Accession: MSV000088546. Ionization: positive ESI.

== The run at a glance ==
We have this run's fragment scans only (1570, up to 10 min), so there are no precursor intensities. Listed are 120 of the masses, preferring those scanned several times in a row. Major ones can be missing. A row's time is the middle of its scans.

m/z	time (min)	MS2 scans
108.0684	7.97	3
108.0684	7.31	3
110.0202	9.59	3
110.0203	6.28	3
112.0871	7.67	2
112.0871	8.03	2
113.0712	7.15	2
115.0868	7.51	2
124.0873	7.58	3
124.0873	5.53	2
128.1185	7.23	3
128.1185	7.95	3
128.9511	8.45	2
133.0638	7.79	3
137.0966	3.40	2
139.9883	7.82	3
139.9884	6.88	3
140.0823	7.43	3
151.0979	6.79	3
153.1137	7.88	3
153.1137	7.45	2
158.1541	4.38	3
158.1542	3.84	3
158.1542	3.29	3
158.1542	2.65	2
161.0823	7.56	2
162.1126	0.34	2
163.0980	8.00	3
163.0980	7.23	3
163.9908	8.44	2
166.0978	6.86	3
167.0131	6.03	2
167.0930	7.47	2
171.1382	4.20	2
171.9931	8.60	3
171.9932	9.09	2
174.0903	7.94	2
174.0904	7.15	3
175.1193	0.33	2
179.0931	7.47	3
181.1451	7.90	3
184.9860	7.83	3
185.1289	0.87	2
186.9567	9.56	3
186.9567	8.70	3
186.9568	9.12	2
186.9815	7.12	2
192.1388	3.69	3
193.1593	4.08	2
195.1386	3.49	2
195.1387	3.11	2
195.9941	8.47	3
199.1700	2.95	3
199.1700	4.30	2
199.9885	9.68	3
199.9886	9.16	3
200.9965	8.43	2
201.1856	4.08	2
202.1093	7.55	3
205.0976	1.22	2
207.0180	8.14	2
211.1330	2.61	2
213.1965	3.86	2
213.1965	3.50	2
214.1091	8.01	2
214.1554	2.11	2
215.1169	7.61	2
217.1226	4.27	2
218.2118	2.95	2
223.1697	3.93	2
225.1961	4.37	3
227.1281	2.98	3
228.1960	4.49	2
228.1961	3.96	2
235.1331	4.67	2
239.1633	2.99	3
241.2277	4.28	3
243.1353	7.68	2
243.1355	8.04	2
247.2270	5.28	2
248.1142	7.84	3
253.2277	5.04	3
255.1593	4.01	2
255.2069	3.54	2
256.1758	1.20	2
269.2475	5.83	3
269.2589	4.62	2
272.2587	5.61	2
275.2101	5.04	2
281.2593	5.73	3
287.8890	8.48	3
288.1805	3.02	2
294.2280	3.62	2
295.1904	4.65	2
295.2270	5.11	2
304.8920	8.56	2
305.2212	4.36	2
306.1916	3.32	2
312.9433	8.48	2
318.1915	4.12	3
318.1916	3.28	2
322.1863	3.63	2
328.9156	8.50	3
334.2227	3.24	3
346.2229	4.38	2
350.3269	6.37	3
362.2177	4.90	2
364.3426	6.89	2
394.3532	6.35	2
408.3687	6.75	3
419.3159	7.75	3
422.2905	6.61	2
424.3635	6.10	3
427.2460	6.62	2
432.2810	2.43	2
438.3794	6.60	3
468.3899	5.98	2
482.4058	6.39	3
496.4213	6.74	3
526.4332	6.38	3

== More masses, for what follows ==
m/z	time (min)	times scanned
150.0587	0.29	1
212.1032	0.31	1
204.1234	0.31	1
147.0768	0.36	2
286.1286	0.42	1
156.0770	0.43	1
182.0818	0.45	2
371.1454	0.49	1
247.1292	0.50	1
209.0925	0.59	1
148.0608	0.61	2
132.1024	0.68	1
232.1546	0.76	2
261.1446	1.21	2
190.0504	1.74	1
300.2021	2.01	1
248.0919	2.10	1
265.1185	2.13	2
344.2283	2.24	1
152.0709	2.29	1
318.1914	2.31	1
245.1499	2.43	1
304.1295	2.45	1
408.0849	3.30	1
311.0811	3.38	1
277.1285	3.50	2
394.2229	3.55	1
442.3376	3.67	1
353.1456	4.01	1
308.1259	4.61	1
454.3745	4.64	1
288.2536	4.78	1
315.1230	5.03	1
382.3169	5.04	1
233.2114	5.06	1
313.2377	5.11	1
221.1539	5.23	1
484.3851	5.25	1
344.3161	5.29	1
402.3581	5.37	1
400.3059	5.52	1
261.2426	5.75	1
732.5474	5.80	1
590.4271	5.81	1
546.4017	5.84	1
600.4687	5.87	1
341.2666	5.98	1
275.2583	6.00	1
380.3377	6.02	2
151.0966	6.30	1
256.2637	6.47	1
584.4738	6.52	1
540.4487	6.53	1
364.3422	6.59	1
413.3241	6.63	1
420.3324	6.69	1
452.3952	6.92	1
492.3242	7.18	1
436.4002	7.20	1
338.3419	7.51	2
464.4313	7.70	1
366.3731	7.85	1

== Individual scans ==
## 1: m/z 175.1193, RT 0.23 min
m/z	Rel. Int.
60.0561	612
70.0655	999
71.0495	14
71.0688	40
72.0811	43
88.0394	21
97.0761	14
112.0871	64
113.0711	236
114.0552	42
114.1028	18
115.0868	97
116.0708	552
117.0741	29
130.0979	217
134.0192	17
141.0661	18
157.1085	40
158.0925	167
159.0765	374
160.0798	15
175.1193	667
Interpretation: Neutral formula C6H14N4O2 ([M+H]+); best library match Arginine, SMILES N=C(N)NCCCC(N)C(=O)O. Belongs to Carboxylic acids and derivatives.
Assigned peaks:
m/z 175.1193 C6H15N4O2+ (precursor)
m/z 158.0925 C6H12N3O2+ (loss of NH3)
m/z 157.1085 C6H13N4O+ (loss of H2O)
m/z 130.0979 C5H12N3O+ (loss of CH3NO)
m/z 116.0708 C5H10NO2+ (loss of CH5N3)
m/z 115.0868 C5H11N2O+ (loss of CH4N2O)
m/z 114.1028 C5H12N3+ (loss of CH3NO2)
m/z 113.0711 C5H9N2O+ (loss of CH6N2O)
m/z 112.0871 C5H10N3+ (loss of CH5NO2)
m/z 97.0761 C5H9N2+ (loss of CH6N2O2)
m/z 72.0811 C4H10N+
m/z 71.0495 C4H7O+
m/z 70.0655 C4H8N+

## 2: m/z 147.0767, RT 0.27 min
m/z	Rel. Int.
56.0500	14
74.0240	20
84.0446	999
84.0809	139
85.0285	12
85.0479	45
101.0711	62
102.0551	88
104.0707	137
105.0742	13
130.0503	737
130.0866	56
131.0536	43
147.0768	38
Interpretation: C5H10N2O3, seen as [M+H]+. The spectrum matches Glutamine, NC(=O)CCC(N)C(=O)O (MSI level 2). Belongs to Organic acids and derivatives > Carboxylic acids and derivatives.
Assigned peaks:
m/z 147.0768 C5H11N2O3+ (precursor)
m/z 130.0503 C5H8NO3+ (loss of NH3)
m/z 102.0551 C4H8NO2+ (loss of CH3NO)
m/z 101.0711 C4H9N2O+ (loss of CH2O2)
m/z 85.0285 C4H5O2+ (loss of CH6N2O)
m/z 84.0446 C4H6NO+ (loss of CH5NO2)
m/z 56.0500 C3H6N+ (loss of C2H5NO3)

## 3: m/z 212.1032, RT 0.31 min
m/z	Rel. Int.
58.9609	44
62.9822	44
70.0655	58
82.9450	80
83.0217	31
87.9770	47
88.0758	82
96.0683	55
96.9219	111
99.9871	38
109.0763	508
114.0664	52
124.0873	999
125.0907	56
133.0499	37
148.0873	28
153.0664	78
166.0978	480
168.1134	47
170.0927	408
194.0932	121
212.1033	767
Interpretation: Level 3: C9H13N3O3 | [M+H]+ | N-Acetyl-3-methylhistidine or isomer | CC(=O)NC(Cc1cncn1C)C(=O)O. Belongs to Organic acids and derivatives > Carboxylic acids and derivatives.
Assigned peaks:
m/z 212.1033 C9H14N3O3+ (precursor)
m/z 194.0932 C9H12N3O2+ (loss of H2O)
m/z 170.0927 C7H12N3O2+ (loss of C2H2O)
m/z 168.1134 C8H14N3O+ (loss of CO2)
m/z 166.0978 C8H12N3O+ (loss of CH2O2)
m/z 153.0664 C7H9N2O2+ (loss of C2H5NO)
m/z 148.0873 C8H10N3+ (loss of CH2O2 + H2O)
m/z 124.0873 C6H10N3+ (loss of C3H4O3)
m/z 114.0664 C4H8N3O+ (loss of C5H6O2)
m/z 109.0763 C6H9N2+

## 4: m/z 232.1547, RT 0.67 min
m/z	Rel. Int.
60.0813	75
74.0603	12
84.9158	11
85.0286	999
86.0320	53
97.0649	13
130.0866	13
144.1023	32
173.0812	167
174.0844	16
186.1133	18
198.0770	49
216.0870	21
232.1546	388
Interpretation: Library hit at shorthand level: CAR 4:0 | C11H21NO4 | [M+H]+. Belongs to acylcarnitine.
Assigned peaks:
m/z 232.1546 C11H22NO4+ (precursor)
m/z 173.0812 C8H13O4+ (loss of C3H9N)
m/z 144.1023 C7H14NO2+ (loss of C4H8O2)
m/z 85.0286 C4H5O2+
m/z 60.0813 C3H10N+

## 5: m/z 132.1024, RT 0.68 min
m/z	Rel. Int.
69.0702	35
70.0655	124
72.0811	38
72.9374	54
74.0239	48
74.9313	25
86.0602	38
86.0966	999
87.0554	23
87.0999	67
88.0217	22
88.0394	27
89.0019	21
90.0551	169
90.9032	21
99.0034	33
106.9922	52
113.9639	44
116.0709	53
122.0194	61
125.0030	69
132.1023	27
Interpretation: [M+H]+ of C6H13NO2; a weak lead is Leucine, CC(C)CC(N)C(=O)O or something close to it. (p = 0.67). Class: Carboxylic acids and derivatives.
Assigned peaks:
m/z 132.1023 C6H14NO2+ (precursor)
m/z 116.0709 C5H10NO2+ (loss of CH4)
m/z 90.0551 C3H8NO2+ (loss of C3H6)
m/z 86.0966 C5H12N+ (loss of CH2O2)
m/z 74.0239 C2H4NO2+ (loss of C4H10)
m/z 70.0655 C4H8N+ (loss of C2H6O2)

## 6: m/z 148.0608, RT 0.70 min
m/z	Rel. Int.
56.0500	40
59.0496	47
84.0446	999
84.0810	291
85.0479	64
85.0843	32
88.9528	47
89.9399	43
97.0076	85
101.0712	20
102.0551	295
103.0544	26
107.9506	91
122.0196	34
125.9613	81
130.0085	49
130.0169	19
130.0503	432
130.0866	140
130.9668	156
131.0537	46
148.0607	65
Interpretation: [M+H]+ of C5H9NO4, probably glutamic acid, NC(CCC(=O)O)C(=O)O. (p = 0.90). Class: Carboxylic acids and derivatives.
Possible structures for C5H9NO4 [M+H]+ (probability):
glutamic acid, NC(CCC(=O)O)C(=O)O (0.90)
not listed (0.10)
Assigned peaks:
m/z 148.0607 C5H10NO4+ (precursor)
m/z 130.0503 C5H8NO3+ (loss of H2O)
m/z 102.0551 C4H8NO2+ (loss of CH2O2)
m/z 84.0446 C4H6NO+ (loss of CH2O2 + H2O)
m/z 59.0496 C3H7O+ (loss of C2H3NO3)
m/z 56.0500 C3H6N+ (loss of C2H4O4)

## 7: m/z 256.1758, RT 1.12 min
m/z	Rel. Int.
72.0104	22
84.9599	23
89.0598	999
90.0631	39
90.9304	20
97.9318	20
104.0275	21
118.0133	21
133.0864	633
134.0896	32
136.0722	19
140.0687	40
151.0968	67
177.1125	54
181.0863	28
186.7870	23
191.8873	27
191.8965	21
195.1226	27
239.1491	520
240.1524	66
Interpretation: [M+NH4]+ of C10H22O6, probably pentaethylene glycol, OCCOCCOCCOCCOCCO. (p = 0.90). Class: Organooxygen compounds.
Possible structures for C10H22O6 [M+NH4]+ (probability):
pentaethylene glycol, OCCOCCOCCOCCOCCO (0.90)
not listed (0.10)
Assigned peaks:
m/z 239.1491 C10H23O6+ (loss of NH3)
m/z 177.1125 C8H17O4+
m/z 151.0968 C6H15O4+
m/z 133.0864 C6H13O3+
m/z 89.0598 C4H9O2+

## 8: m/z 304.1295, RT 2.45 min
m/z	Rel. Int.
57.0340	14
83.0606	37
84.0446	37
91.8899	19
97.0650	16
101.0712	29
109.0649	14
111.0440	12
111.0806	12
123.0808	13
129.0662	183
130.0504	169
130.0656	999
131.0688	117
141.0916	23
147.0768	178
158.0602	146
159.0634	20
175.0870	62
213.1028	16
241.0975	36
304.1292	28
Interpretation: [M+H]+ of C15H17N3O4, probably indol-3-ylacetylglutamine, NC(=O)CCC(NC(=O)Cc1c[nH]c2ccccc12)C(=O)O. (p = 0.72). Class: Carboxylic acids and derivatives.
Possible structures for C15H17N3O4 [M+H]+ (probability):
indol-3-ylacetylglutamine, NC(=O)CCC(NC(=O)Cc1c[nH]c2ccccc12)C(=O)O (0.72)
not listed (0.28)
Assigned peaks:
m/z 304.1292 C15H18N3O4+ (precursor)
m/z 175.0870 C10H11N2O+
m/z 158.0602 C10H8NO+
m/z 147.0768 C5H11N2O3+
m/z 130.0656 C9H8N+ indolylmethyl (quinolinium)
m/z 130.0504 C5H8NO3+
m/z 129.0662 C5H9N2O2+

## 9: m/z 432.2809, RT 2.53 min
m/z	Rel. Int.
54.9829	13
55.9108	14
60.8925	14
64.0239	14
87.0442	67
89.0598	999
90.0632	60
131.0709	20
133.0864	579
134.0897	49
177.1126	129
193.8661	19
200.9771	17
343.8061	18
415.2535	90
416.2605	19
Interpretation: [M+NH4]+ of C18H38O10, probably Nonaethylene glycol, OCCOCCOCCOCCOCCOCCOCCOCCOCCO. (p = 0.87). Class: Organooxygen compounds.
Possible structures for C18H38O10 [M+NH4]+ (probability):
Nonaethylene glycol, OCCOCCOCCOCCOCCOCCOCCOCCOCCO (0.87)
not listed (0.13)
Assigned peaks:
m/z 415.2535 C18H39O10+ (loss of NH3)
m/z 177.1126 C8H17O4+
m/z 133.0864 C6H13O3+
m/z 89.0598 C4H9O2+
m/z 87.0442 C4H7O2+

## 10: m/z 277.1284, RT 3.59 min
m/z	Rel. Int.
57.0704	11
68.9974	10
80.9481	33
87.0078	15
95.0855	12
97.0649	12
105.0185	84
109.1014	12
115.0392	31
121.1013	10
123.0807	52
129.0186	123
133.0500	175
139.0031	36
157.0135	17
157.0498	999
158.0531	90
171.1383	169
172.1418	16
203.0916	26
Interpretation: Level 2: Triethyl citrate | C12H20O7 | [M+H]+ | CCOC(=O)CC(O)(CC(=O)OCC)C(=O)OCC. Class: Organic acids and derivatives / Carboxylic acids and derivatives.
Assigned peaks:
m/z 203.0916 C9H15O5+ (loss of C3H6O2)
m/z 157.0498 C7H9O4+
m/z 133.0500 C5H9O4+
m/z 129.0186 C5H5O4+
m/z 115.0392 C5H7O3+
m/z 105.0185 C3H5O4+
m/z 87.0078 C3H3O3+
m/z 68.9974 C3HO2+

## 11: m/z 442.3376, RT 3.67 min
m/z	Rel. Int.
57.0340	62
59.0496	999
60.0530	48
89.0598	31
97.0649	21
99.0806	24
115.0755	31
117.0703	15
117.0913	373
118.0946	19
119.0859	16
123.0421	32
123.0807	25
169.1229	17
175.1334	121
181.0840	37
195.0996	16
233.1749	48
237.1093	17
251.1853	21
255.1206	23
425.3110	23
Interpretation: [M+NH4]+ of C21H44O8, probably PPG (7), CC(O)COC(C)COC(C)COC(C)COC(C)COC(C)COC(C)CO. (p = 0.84). Class: Organooxygen compounds.
Possible structures for C21H44O8 [M+NH4]+ (probability):
PPG (7), CC(O)COC(C)COC(C)COC(C)COC(C)COC(C)COC(C)CO (0.84)
CC(O)COCC(C)OCC(C)OCC(C)OCC(C)OCC(C)OCC(C)O (0.03)
not listed (0.13)
Assigned peaks:
m/z 233.1749 C12H25O4+
m/z 175.1334 C9H19O3+
m/z 117.0913 C6H13O2+
m/z 59.0496 C3H7O+
m/z 57.0340 C3H5O+

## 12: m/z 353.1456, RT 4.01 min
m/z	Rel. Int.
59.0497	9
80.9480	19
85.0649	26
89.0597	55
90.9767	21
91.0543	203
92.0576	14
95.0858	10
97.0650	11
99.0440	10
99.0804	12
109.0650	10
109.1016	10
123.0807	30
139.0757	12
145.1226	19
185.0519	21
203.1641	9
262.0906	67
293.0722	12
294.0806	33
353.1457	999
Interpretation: [M]+ of C25H22P, probably Benzyltriphenylphosphonium, c1ccc(C[P+](c2ccccc2)(c2ccccc2)c2ccccc2)cc1.

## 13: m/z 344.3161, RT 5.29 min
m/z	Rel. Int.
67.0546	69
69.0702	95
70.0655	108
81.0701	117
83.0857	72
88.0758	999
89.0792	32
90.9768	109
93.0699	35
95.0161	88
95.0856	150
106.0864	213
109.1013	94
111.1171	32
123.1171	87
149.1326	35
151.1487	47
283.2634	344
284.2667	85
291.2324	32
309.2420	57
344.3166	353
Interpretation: [M+H]+ of C20H41NO3; a weak lead is N,N-bis(2-hydroxyethyl)hexadecanamide, CCCCCCCCCCCCCCCC(=O)N(CCO)CCO or something close to it. (p = 0.61). Class: Fatty Acyls.
Assigned peaks:
m/z 344.3166 C20H42NO3+ (precursor)
m/z 283.2634 C18H35O2+ (loss of C2H7NO)
m/z 151.1487 C11H19+
m/z 123.1171 C9H15+
m/z 109.1013 C8H13+
m/z 106.0864 C4H12NO2+
m/z 95.0856 C7H11+
m/z 88.0758 C4H10NO+
m/z 83.0857 C6H11+
m/z 81.0701 C6H9+
m/z 70.0655 C4H8N+
m/z 69.0702 C5H9+
m/z 67.0546 C5H7+

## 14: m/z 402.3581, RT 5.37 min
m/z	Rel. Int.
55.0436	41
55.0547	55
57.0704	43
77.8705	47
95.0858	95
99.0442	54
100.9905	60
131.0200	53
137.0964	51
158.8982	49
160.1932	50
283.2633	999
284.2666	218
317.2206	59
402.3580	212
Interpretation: [M]+ of C23H48NO4; a weak lead is 2-hexadecanoyloxyethyl-bis(2-hydroxyethyl)-methylazanium, CCCCCCCCCCCCCCCC(=O)OCC[N+](C)(CCO)CCO or something close to it. (p = 0.67).
Assigned peaks:
m/z 402.3580 C23H48NO4+ (precursor)
m/z 283.2633 C18H35O2+
m/z 137.0964 C9H13O+
m/z 99.0442 C5H7O2+
m/z 95.0858 C7H11+
m/z 57.0704 C4H9+
m/z 55.0547 C4H7+

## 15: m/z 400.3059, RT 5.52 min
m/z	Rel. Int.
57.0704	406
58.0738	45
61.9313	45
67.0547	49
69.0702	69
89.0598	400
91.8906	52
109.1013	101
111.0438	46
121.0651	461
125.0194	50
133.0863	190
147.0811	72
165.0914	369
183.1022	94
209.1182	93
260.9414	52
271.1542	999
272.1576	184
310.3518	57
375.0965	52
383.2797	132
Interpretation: [M+NH4]+ of C22H38O5, probably Triton X-45(n=4), CC(C)(C)CC(C)(C)c1ccc(OCCOCCOCCOCCO)cc1. (p = 0.78). Class: Benzene and substituted derivatives.
Possible structures for C22H38O5 [M+NH4]+ (probability):
Triton X-45(n=4), CC(C)(C)CC(C)(C)c1ccc(OCCOCCOCCOCCO)cc1 (0.78)
not listed (0.22)
Assigned peaks:
m/z 383.2797 C22H39O5+ (loss of NH3)
m/z 271.1542 C14H23O5+
m/z 209.1182 C12H17O3+
m/z 183.1022 C10H15O3+
m/z 165.0914 C10H13O2+
m/z 147.0811 C10H11O+
m/z 121.0651 C8H9O+
m/z 111.0438 C6H7O2+
m/z 109.1013 C8H13+
m/z 69.0702 C5H9+
m/z 67.0547 C5H7+
m/z 57.0704 C4H9+

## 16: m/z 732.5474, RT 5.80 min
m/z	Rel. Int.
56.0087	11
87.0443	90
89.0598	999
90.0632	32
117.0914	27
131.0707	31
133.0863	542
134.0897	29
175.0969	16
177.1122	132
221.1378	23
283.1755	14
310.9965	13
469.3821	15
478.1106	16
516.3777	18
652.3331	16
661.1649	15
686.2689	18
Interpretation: [M+NH4]+ of C36H74O13; a weak lead is CCCCCCCCCCCCOCCOCCOCCOCCOCCOCCOCCOCCOCCOCCOCCOCCO or something close to it. (p = 0.52). Class: Organooxygen compounds.
Assigned peaks:
m/z 177.1122 C8H17O4+
m/z 133.0863 C6H13O3+
m/z 89.0598 C4H9O2+
m/z 87.0443 C4H7O2+

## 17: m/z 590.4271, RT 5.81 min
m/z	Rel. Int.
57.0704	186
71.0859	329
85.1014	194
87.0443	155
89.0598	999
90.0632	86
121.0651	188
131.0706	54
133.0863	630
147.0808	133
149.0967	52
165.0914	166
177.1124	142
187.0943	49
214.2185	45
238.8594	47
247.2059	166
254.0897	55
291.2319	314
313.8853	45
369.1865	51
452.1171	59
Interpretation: [M+NH4]+ of C31H56O9; a weak lead is CCCCCCCCCc1ccc(OCCOCCOCCOCCOCCOCCOCCOCCO)cc1 or something close to it. (p = 0.53). Class: Phenol ethers.
Possible structures for C31H56O9 [M+NH4]+ (probability):
CCCCCCCCCc1ccc(OCCOCCOCCOCCOCCOCCOCCOCCO)cc1 (0.42)
CCCCCCC(C)(C)c1ccc(OCCOCCOCCOCCOCCOCCOCCOCCO)cc1 (0.07)
CCC(C)CCC(CC)c1ccc(OCCOCCOCCOCCOCCOCCOCCOCCO)cc1 (0.03)
not listed (0.48)
Assigned peaks:
m/z 291.2319 C19H31O2+
m/z 247.2059 C17H27O+
m/z 165.0914 C10H13O2+
m/z 149.0967 C10H13O+
m/z 147.0808 C10H11O+
m/z 131.0706 C6H11O3+
m/z 121.0651 C8H9O+
m/z 87.0443 C4H7O2+
m/z 85.1014 C6H13+
m/z 71.0859 C5H11+
m/z 57.0704 C4H9+

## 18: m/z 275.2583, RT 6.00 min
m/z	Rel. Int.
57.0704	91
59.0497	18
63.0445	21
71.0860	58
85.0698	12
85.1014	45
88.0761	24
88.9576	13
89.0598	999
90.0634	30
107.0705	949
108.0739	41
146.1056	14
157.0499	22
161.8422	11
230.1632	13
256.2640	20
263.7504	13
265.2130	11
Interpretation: [M+H]+ of C16H34O3; a weak lead is 2-(2-dodecoxyethoxy)ethanol, CCCCCCCCCCCCOCCOCCO or something close to it. (p = 0.69). Class: Organooxygen compounds.
Assigned peaks:
m/z 107.0705 C4H11O3+
m/z 85.1014 C6H13+
m/z 71.0860 C5H11+
m/z 57.0704 C4H9+

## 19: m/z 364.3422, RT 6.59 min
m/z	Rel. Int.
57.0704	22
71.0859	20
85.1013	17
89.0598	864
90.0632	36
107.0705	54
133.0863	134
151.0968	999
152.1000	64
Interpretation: [M+NH4]+ of C20H42O4; a weak lead is 2-[2-(2-tetradecoxyethoxy)ethoxy]ethanol, CCCCCCCCCCCCCCOCCOCCOCCO or something close to it. (p = 0.60). Class: Organooxygen compounds.
Assigned peaks:
m/z 151.0968 C6H15O4+
m/z 107.0705 C4H11O3+

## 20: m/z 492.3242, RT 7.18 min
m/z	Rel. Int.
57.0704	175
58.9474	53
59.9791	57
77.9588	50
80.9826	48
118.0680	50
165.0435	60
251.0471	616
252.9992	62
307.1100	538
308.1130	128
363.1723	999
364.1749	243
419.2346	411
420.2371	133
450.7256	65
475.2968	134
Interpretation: Tentatively bis(2,4-ditert-butylphenyl) hydrogen phosphate, CC(C)(C)c1ccc(OP(=O)(O)Oc2ccc(C(C)(C)C)cc2C(C)(C)C)c(C(C)(C)C)c1 (C28H43O4P, [M+NH4]+). (p = 0.63). Class: Organic phosphoric acids and derivatives.
Possible structures for C28H43O4P [M+NH4]+ (probability):
bis(2,4-ditert-butylphenyl) hydrogen phosphate, CC(C)(C)c1ccc(OP(=O)(O)Oc2ccc(C(C)(C)C)cc2C(C)(C)C)c(C(C)(C)C)c1 (0.63)
bis(2,6-ditert-butylphenyl) hydrogen phosphate, CC(C)(C)c1cccc(C(C)(C)C)c1OP(=O)(O)Oc1c(C(C)(C)C)cccc1C(C)(C)C (0.04)
bis(3,5-ditert-butylphenyl) hydrogen phosphate, CC(C)(C)c1cc(OP(=O)(O)Oc2cc(C(C)(C)C)cc(C(C)(C)C)c2)cc(C(C)(C)C)c1 (0.03)
not listed (0.30)
Assigned peaks:
m/z 475.2968 C28H44O4P+ (loss of NH3)
m/z 419.2346 C24H36O4P+ (loss of C4H11N)
m/z 363.1723 C20H28O4P+
m/z 307.1100 C16H20O4P+
m/z 251.0471 C12H12O4P+
m/z 57.0704 C4H9+

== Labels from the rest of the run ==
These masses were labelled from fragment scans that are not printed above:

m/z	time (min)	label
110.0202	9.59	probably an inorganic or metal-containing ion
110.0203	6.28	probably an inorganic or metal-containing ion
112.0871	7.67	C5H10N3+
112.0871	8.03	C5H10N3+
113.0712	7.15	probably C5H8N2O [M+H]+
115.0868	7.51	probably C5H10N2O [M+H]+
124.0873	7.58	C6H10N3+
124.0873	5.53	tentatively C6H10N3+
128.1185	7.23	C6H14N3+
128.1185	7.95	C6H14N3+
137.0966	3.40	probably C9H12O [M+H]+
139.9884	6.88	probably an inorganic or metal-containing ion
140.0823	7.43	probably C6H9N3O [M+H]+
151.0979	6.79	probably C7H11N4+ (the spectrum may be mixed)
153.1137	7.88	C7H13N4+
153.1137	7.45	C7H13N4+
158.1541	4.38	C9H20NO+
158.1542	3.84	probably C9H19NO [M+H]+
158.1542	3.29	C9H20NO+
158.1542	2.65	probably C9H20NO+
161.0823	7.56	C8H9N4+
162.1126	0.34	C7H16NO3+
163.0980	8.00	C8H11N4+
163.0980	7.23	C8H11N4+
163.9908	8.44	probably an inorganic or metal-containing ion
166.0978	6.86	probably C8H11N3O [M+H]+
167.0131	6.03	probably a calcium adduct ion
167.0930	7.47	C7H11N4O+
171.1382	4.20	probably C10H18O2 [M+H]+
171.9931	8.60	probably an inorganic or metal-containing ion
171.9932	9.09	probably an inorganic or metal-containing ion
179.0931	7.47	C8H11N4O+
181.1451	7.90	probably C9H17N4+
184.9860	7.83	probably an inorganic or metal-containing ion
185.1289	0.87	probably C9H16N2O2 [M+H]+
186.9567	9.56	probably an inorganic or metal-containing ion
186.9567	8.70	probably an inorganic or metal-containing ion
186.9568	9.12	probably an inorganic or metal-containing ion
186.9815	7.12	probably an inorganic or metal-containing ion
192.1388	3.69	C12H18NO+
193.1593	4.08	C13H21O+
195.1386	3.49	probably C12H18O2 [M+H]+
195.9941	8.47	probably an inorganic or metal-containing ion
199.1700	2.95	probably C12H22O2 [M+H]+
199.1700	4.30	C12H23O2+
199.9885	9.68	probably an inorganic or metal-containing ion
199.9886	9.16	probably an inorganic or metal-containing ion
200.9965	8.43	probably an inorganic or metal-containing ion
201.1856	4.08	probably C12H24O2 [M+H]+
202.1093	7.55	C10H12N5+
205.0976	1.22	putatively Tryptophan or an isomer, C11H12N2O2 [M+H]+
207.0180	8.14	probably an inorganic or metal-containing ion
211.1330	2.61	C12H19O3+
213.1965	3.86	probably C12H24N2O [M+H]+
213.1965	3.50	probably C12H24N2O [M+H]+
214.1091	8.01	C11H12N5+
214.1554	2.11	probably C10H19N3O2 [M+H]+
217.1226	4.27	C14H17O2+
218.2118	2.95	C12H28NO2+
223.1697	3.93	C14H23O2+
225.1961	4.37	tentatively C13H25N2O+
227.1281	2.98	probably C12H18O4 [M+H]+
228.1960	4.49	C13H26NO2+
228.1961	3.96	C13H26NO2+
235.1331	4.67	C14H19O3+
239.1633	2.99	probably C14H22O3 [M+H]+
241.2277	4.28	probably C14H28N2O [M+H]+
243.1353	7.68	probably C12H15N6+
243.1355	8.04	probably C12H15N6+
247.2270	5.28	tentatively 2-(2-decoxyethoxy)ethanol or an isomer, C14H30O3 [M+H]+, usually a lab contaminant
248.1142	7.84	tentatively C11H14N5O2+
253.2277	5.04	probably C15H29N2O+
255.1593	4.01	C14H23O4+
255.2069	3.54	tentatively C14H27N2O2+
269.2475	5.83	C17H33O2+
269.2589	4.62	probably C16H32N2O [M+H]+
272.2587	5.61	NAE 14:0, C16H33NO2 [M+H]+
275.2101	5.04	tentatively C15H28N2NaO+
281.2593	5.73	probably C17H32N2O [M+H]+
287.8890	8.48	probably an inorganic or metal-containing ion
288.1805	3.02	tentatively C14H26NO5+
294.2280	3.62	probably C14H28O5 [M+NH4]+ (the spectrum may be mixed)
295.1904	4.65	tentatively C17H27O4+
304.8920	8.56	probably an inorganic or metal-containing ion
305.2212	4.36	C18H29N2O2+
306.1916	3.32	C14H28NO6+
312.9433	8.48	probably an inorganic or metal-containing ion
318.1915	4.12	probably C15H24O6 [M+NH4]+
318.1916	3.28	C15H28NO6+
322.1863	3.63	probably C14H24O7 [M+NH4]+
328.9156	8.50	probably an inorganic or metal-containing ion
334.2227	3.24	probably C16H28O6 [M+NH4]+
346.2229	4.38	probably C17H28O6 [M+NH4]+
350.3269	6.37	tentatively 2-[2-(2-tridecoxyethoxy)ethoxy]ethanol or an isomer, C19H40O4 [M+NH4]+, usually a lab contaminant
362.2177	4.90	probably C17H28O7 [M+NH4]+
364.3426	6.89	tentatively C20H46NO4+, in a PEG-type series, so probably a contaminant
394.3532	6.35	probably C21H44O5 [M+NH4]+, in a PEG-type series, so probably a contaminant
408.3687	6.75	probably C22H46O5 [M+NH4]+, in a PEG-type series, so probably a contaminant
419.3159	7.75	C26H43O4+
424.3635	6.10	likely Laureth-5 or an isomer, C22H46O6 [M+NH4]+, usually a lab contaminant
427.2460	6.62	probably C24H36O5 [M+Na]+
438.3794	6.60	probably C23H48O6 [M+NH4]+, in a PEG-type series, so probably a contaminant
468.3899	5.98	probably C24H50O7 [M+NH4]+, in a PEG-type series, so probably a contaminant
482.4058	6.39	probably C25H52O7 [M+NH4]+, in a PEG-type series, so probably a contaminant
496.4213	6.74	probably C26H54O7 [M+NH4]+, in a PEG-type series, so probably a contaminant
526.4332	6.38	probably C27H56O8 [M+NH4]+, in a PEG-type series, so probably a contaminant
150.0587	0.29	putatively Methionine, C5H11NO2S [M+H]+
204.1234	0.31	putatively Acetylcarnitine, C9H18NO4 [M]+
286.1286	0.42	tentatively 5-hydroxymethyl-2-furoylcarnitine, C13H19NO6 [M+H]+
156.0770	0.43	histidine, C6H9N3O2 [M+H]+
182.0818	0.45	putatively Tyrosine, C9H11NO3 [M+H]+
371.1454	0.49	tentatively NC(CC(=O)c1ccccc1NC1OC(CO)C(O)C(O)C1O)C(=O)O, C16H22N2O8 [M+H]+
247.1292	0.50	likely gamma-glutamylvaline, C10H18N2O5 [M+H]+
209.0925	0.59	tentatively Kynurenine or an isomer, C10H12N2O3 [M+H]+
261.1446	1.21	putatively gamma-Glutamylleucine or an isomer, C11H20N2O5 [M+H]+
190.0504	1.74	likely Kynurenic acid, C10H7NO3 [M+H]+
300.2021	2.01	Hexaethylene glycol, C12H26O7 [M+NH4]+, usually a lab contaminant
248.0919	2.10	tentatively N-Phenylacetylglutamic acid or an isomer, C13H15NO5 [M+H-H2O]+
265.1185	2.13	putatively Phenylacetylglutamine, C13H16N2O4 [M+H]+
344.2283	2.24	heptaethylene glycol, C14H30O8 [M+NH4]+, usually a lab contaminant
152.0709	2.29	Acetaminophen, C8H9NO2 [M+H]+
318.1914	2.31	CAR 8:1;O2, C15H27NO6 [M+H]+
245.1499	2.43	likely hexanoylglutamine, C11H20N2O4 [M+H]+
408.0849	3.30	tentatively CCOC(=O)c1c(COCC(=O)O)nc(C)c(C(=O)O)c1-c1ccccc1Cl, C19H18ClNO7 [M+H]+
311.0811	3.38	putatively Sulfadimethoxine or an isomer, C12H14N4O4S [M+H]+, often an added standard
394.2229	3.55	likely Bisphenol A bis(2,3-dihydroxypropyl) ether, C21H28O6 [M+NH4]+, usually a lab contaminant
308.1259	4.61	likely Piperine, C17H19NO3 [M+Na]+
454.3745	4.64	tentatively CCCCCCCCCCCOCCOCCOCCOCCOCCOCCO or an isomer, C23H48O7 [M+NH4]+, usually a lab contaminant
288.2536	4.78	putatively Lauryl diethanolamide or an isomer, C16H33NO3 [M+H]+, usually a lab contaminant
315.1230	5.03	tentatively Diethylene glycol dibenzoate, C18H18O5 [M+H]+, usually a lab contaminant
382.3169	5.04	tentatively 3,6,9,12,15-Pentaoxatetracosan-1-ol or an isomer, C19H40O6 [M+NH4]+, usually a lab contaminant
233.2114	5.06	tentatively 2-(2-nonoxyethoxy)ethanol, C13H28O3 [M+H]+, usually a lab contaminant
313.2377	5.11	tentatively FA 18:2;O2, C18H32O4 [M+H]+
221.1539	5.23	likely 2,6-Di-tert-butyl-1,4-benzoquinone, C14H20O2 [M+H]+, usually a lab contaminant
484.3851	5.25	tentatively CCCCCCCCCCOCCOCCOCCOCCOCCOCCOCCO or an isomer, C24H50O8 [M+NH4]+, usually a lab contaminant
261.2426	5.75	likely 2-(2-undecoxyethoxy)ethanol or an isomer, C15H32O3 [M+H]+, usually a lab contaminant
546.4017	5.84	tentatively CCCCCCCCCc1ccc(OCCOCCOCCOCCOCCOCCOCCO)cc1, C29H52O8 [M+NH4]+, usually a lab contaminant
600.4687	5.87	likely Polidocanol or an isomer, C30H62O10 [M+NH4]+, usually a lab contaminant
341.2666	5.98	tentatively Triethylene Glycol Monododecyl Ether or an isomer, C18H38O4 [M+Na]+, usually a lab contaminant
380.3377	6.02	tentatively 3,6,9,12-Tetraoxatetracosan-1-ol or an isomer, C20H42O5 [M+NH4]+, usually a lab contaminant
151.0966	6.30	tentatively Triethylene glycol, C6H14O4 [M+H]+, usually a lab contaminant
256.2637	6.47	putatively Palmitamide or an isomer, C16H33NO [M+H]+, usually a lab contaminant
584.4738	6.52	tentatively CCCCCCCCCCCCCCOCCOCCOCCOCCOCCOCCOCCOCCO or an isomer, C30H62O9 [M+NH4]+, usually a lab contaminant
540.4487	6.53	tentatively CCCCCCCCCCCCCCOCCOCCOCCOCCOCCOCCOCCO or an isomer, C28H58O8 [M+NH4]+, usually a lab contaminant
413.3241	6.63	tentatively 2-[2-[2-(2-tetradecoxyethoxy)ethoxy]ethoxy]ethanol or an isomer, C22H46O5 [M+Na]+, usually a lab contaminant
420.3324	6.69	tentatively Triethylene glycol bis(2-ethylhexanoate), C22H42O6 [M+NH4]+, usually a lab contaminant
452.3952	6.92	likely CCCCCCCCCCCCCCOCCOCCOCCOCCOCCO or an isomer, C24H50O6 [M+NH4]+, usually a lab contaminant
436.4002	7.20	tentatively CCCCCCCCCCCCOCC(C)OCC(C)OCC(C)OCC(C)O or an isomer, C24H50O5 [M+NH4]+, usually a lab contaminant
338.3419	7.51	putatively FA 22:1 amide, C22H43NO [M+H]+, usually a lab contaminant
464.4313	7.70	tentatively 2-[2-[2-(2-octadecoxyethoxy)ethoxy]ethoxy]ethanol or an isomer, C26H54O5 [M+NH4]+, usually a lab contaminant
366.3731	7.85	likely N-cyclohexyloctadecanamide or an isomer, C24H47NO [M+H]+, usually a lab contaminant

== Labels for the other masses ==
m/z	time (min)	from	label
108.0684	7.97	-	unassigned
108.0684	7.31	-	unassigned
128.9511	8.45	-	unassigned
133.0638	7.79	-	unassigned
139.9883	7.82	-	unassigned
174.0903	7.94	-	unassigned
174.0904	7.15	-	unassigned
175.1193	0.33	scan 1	putatively Arginine, C6H14N4O2 [M+H]+
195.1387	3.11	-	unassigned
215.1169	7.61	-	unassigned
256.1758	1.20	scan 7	likely pentaethylene glycol, C10H22O6 [M+NH4]+, usually a lab contaminant
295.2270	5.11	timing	probably [M+H-H2O]+ of the molecule that gives 313.2377 (tentatively FA 18:2;O2)
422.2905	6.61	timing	probably [M+NH4]+ of the molecule that gives 427.2460 (C24H36O5)
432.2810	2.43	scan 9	likely Nonaethylene glycol, C18H38O10 [M+NH4]+, usually a lab contaminant
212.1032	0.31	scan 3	tentatively N-Acetyl-3-methylhistidine or an isomer, C9H13N3O3 [M+H]+
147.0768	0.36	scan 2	putatively Glutamine, C5H10N2O3 [M+H]+
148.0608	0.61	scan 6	likely glutamic acid, C5H9NO4 [M+H]+
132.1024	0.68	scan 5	tentatively Leucine or an isomer, C6H13NO2 [M+H]+
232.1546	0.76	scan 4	putatively CAR 4:0, C11H21NO4 [M+H]+
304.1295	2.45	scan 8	likely indol-3-ylacetylglutamine, C15H17N3O4 [M+H]+
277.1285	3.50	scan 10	putatively Triethyl citrate, C12H20O7 [M+H]+, usually a lab contaminant
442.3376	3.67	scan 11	likely PPG (7), C21H44O8 [M+NH4]+, usually a lab contaminant
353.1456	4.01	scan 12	likely Benzyltriphenylphosphonium, C25H22P [M]+, usually a lab contaminant
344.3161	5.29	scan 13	tentatively N,N-bis(2-hydroxyethyl)hexadecanamide or an isomer, C20H41NO3 [M+H]+, usually a lab contaminant
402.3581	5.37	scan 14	tentatively 2-hexadecanoyloxyethyl-bis(2-hydroxyethyl)-methylazanium or an isomer, C23H48NO4 [M]+, usually a lab contaminant
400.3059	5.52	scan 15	likely Triton X-45(n=4), C22H38O5 [M+NH4]+, usually a lab contaminant
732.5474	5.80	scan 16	tentatively CCCCCCCCCCCCOCCOCCOCCOCCOCCOCCOCCOCCOCCOCCOCCOCCO or an isomer, C36H74O13 [M+NH4]+, usually a lab contaminant
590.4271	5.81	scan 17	tentatively CCCCCCCCCc1ccc(OCCOCCOCCOCCOCCOCCOCCOCCO)cc1 or an isomer, C31H56O9 [M+NH4]+, usually a lab contaminant
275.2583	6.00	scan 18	tentatively 2-(2-dodecoxyethoxy)ethanol or an isomer, C16H34O3 [M+H]+, usually a lab contaminant
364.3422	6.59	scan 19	tentatively 2-[2-(2-tetradecoxyethoxy)ethoxy]ethanol or an isomer, C20H42O4 [M+NH4]+, usually a lab contaminant
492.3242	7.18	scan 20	tentatively bis(2,4-ditert-butylphenyl) hydrogen phosphate, C28H43O4P [M+NH4]+, usually a lab contaminant

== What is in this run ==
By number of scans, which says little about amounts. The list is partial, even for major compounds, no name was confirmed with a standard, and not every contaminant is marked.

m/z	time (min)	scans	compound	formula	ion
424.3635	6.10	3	likely Laureth-5 or an isomer, usually a lab contaminant	C22H46O6	[M+NH4]+
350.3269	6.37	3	tentatively 2-[2-(2-tridecoxyethoxy)ethoxy]ethanol or an isomer, usually a lab contaminant	C19H40O4	[M+NH4]+
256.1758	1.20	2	likely pentaethylene glycol, usually a lab contaminant	C10H22O6	[M+NH4]+
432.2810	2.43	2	likely Nonaethylene glycol, usually a lab contaminant	C18H38O10	[M+NH4]+
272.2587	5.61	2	NAE 14:0	C16H33NO2	[M+H]+
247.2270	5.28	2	tentatively 2-(2-decoxyethoxy)ethanol or an isomer, usually a lab contaminant	C14H30O3	[M+H]+
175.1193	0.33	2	putatively Arginine	C6H14N4O2	[M+H]+
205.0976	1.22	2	putatively Tryptophan or an isomer	C11H12N2O2	[M+H]+
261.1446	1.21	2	putatively gamma-Glutamylleucine or an isomer	C11H20N2O5	[M+H]+
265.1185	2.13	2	putatively Phenylacetylglutamine	C13H16N2O4	[M+H]+
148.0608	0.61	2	likely glutamic acid	C5H9NO4	[M+H]+
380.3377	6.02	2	tentatively 3,6,9,12-Tetraoxatetracosan-1-ol or an isomer, usually a lab contaminant	C20H42O5	[M+NH4]+
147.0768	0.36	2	putatively Glutamine	C5H10N2O3	[M+H]+
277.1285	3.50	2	putatively Triethyl citrate, usually a lab contaminant	C12H20O7	[M+H]+
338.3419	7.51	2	putatively FA 22:1 amide, usually a lab contaminant	C22H43NO	[M+H]+
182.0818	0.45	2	putatively Tyrosine	C9H11NO3	[M+H]+
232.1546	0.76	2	putatively CAR 4:0	C11H21NO4	[M+H]+
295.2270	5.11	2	tentatively FA 18:2;O2	C18H32O4	probably [M+H-H2O]+
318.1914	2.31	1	CAR 8:1;O2	C15H27NO6	[M+H]+
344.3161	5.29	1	tentatively N,N-bis(2-hydroxyethyl)hexadecanamide or an isomer, usually a lab contaminant	C20H41NO3	[M+H]+
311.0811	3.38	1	putatively Sulfadimethoxine or an isomer, often an added standard	C12H14N4O4S	[M+H]+
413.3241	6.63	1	tentatively 2-[2-[2-(2-tetradecoxyethoxy)ethoxy]ethoxy]ethanol or an isomer, usually a lab contaminant	C22H46O5	[M+Na]+
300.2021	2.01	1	Hexaethylene glycol, usually a lab contaminant	C12H26O7	[M+NH4]+
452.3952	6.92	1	likely CCCCCCCCCCCCCCOCCOCCOCCOCCOCCO or an isomer, usually a lab contaminant	C24H50O6	[M+NH4]+
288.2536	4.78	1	putatively Lauryl diethanolamide or an isomer, usually a lab contaminant	C16H33NO3	[M+H]+
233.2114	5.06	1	tentatively 2-(2-nonoxyethoxy)ethanol, usually a lab contaminant	C13H28O3	[M+H]+
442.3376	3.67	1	likely PPG (7), usually a lab contaminant	C21H44O8	[M+NH4]+
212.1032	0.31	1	tentatively N-Acetyl-3-methylhistidine or an isomer	C9H13N3O3	[M+H]+
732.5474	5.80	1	tentatively CCCCCCCCCCCCOCCOCCOCCOCCOCCOCCOCCOCCOCCOCCOCCOCCO or an isomer, usually a lab contaminant	C36H74O13	[M+NH4]+
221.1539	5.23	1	likely 2,6-Di-tert-butyl-1,4-benzoquinone, usually a lab contaminant	C14H20O2	[M+H]+
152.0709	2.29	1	Acetaminophen	C8H9NO2	[M+H]+
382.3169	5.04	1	tentatively 3,6,9,12,15-Pentaoxatetracosan-1-ol or an isomer, usually a lab contaminant	C19H40O6	[M+NH4]+
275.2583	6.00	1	tentatively 2-(2-dodecoxyethoxy)ethanol or an isomer, usually a lab contaminant	C16H34O3	[M+H]+
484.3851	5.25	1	tentatively CCCCCCCCCCOCCOCCOCCOCCOCCOCCOCCO or an isomer, usually a lab contaminant	C24H50O8	[M+NH4]+
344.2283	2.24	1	heptaethylene glycol, usually a lab contaminant	C14H30O8	[M+NH4]+
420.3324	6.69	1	tentatively Triethylene glycol bis(2-ethylhexanoate), usually a lab contaminant	C22H42O6	[M+NH4]+
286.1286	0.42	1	tentatively 5-hydroxymethyl-2-furoylcarnitine	C13H19NO6	[M+H]+
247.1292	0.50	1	likely gamma-glutamylvaline	C10H18N2O5	[M+H]+
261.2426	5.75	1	likely 2-(2-undecoxyethoxy)ethanol or an isomer, usually a lab contaminant	C15H32O3	[M+H]+
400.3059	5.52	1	likely Triton X-45(n=4), usually a lab contaminant	C22H38O5	[M+NH4]+
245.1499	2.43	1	likely hexanoylglutamine	C11H20N2O4	[M+H]+
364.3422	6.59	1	tentatively 2-[2-(2-tetradecoxyethoxy)ethoxy]ethanol or an isomer, usually a lab contaminant	C20H42O4	[M+NH4]+
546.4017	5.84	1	tentatively CCCCCCCCCc1ccc(OCCOCCOCCOCCOCCOCCOCCO)cc1, usually a lab contaminant	C29H52O8	[M+NH4]+
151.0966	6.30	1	tentatively Triethylene glycol, usually a lab contaminant	C6H14O4	[M+H]+
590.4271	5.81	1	tentatively CCCCCCCCCc1ccc(OCCOCCOCCOCCOCCOCCOCCOCCO)cc1 or an isomer, usually a lab contaminant	C31H56O9	[M+NH4]+
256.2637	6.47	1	putatively Palmitamide or an isomer, usually a lab contaminant	C16H33NO	[M+H]+
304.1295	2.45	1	likely indol-3-ylacetylglutamine	C15H17N3O4	[M+H]+
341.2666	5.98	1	tentatively Triethylene Glycol Monododecyl Ether or an isomer, usually a lab contaminant	C18H38O4	[M+Na]+
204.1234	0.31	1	putatively Acetylcarnitine	C9H18NO4	[M]+
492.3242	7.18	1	tentatively bis(2,4-ditert-butylphenyl) hydrogen phosphate, usually a lab contaminant	C28H43O4P	[M+NH4]+
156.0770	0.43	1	histidine	C6H9N3O2	[M+H]+
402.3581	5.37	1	tentatively 2-hexadecanoyloxyethyl-bis(2-hydroxyethyl)-methylazanium or an isomer, usually a lab contaminant	C23H48NO4	[M]+
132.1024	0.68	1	tentatively Leucine or an isomer	C6H13NO2	[M+H]+
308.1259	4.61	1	likely Piperine	C17H19NO3	[M+Na]+
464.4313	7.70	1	tentatively 2-[2-[2-(2-octadecoxyethoxy)ethoxy]ethoxy]ethanol or an isomer, usually a lab contaminant	C26H54O5	[M+NH4]+
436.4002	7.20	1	tentatively CCCCCCCCCCCCOCC(C)OCC(C)OCC(C)OCC(C)O or an isomer, usually a lab contaminant	C24H50O5	[M+NH4]+
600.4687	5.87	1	likely Polidocanol or an isomer, usually a lab contaminant	C30H62O10	[M+NH4]+
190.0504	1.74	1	likely Kynurenic acid	C10H7NO3	[M+H]+
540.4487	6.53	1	tentatively CCCCCCCCCCCCCCOCCOCCOCCOCCOCCOCCOCCO or an isomer, usually a lab contaminant	C28H58O8	[M+NH4]+
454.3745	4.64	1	tentatively CCCCCCCCCCCOCCOCCOCCOCCOCCOCCO or an isomer, usually a lab contaminant	C23H48O7	[M+NH4]+
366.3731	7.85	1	likely N-cyclohexyloctadecanamide or an isomer, usually a lab contaminant	C24H47NO	[M+H]+
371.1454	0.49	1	tentatively NC(CC(=O)c1ccccc1NC1OC(CO)C(O)C(O)C1O)C(=O)O	C16H22N2O8	[M+H]+
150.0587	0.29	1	putatively Methionine	C5H11NO2S	[M+H]+
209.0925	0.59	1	tentatively Kynurenine or an isomer	C10H12N2O3	[M+H]+
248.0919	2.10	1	tentatively N-Phenylacetylglutamic acid or an isomer	C13H15NO5	[M+H-H2O]+
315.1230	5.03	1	tentatively Diethylene glycol dibenzoate, usually a lab contaminant	C18H18O5	[M+H]+
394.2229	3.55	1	likely Bisphenol A bis(2,3-dihydroxypropyl) ether, usually a lab contaminant	C21H28O6	[M+NH4]+
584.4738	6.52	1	tentatively CCCCCCCCCCCCCCOCCOCCOCCOCCOCCOCCOCCOCCO or an isomer, usually a lab contaminant	C30H62O9	[M+NH4]+
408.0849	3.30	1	tentatively CCOC(=O)c1c(COCC(=O)O)nc(C)c(C(=O)O)c1-c1ccccc1Cl	C19H18ClNO7	[M+H]+
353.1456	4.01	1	likely Benzyltriphenylphosphonium, usually a lab contaminant	C25H22P	[M]+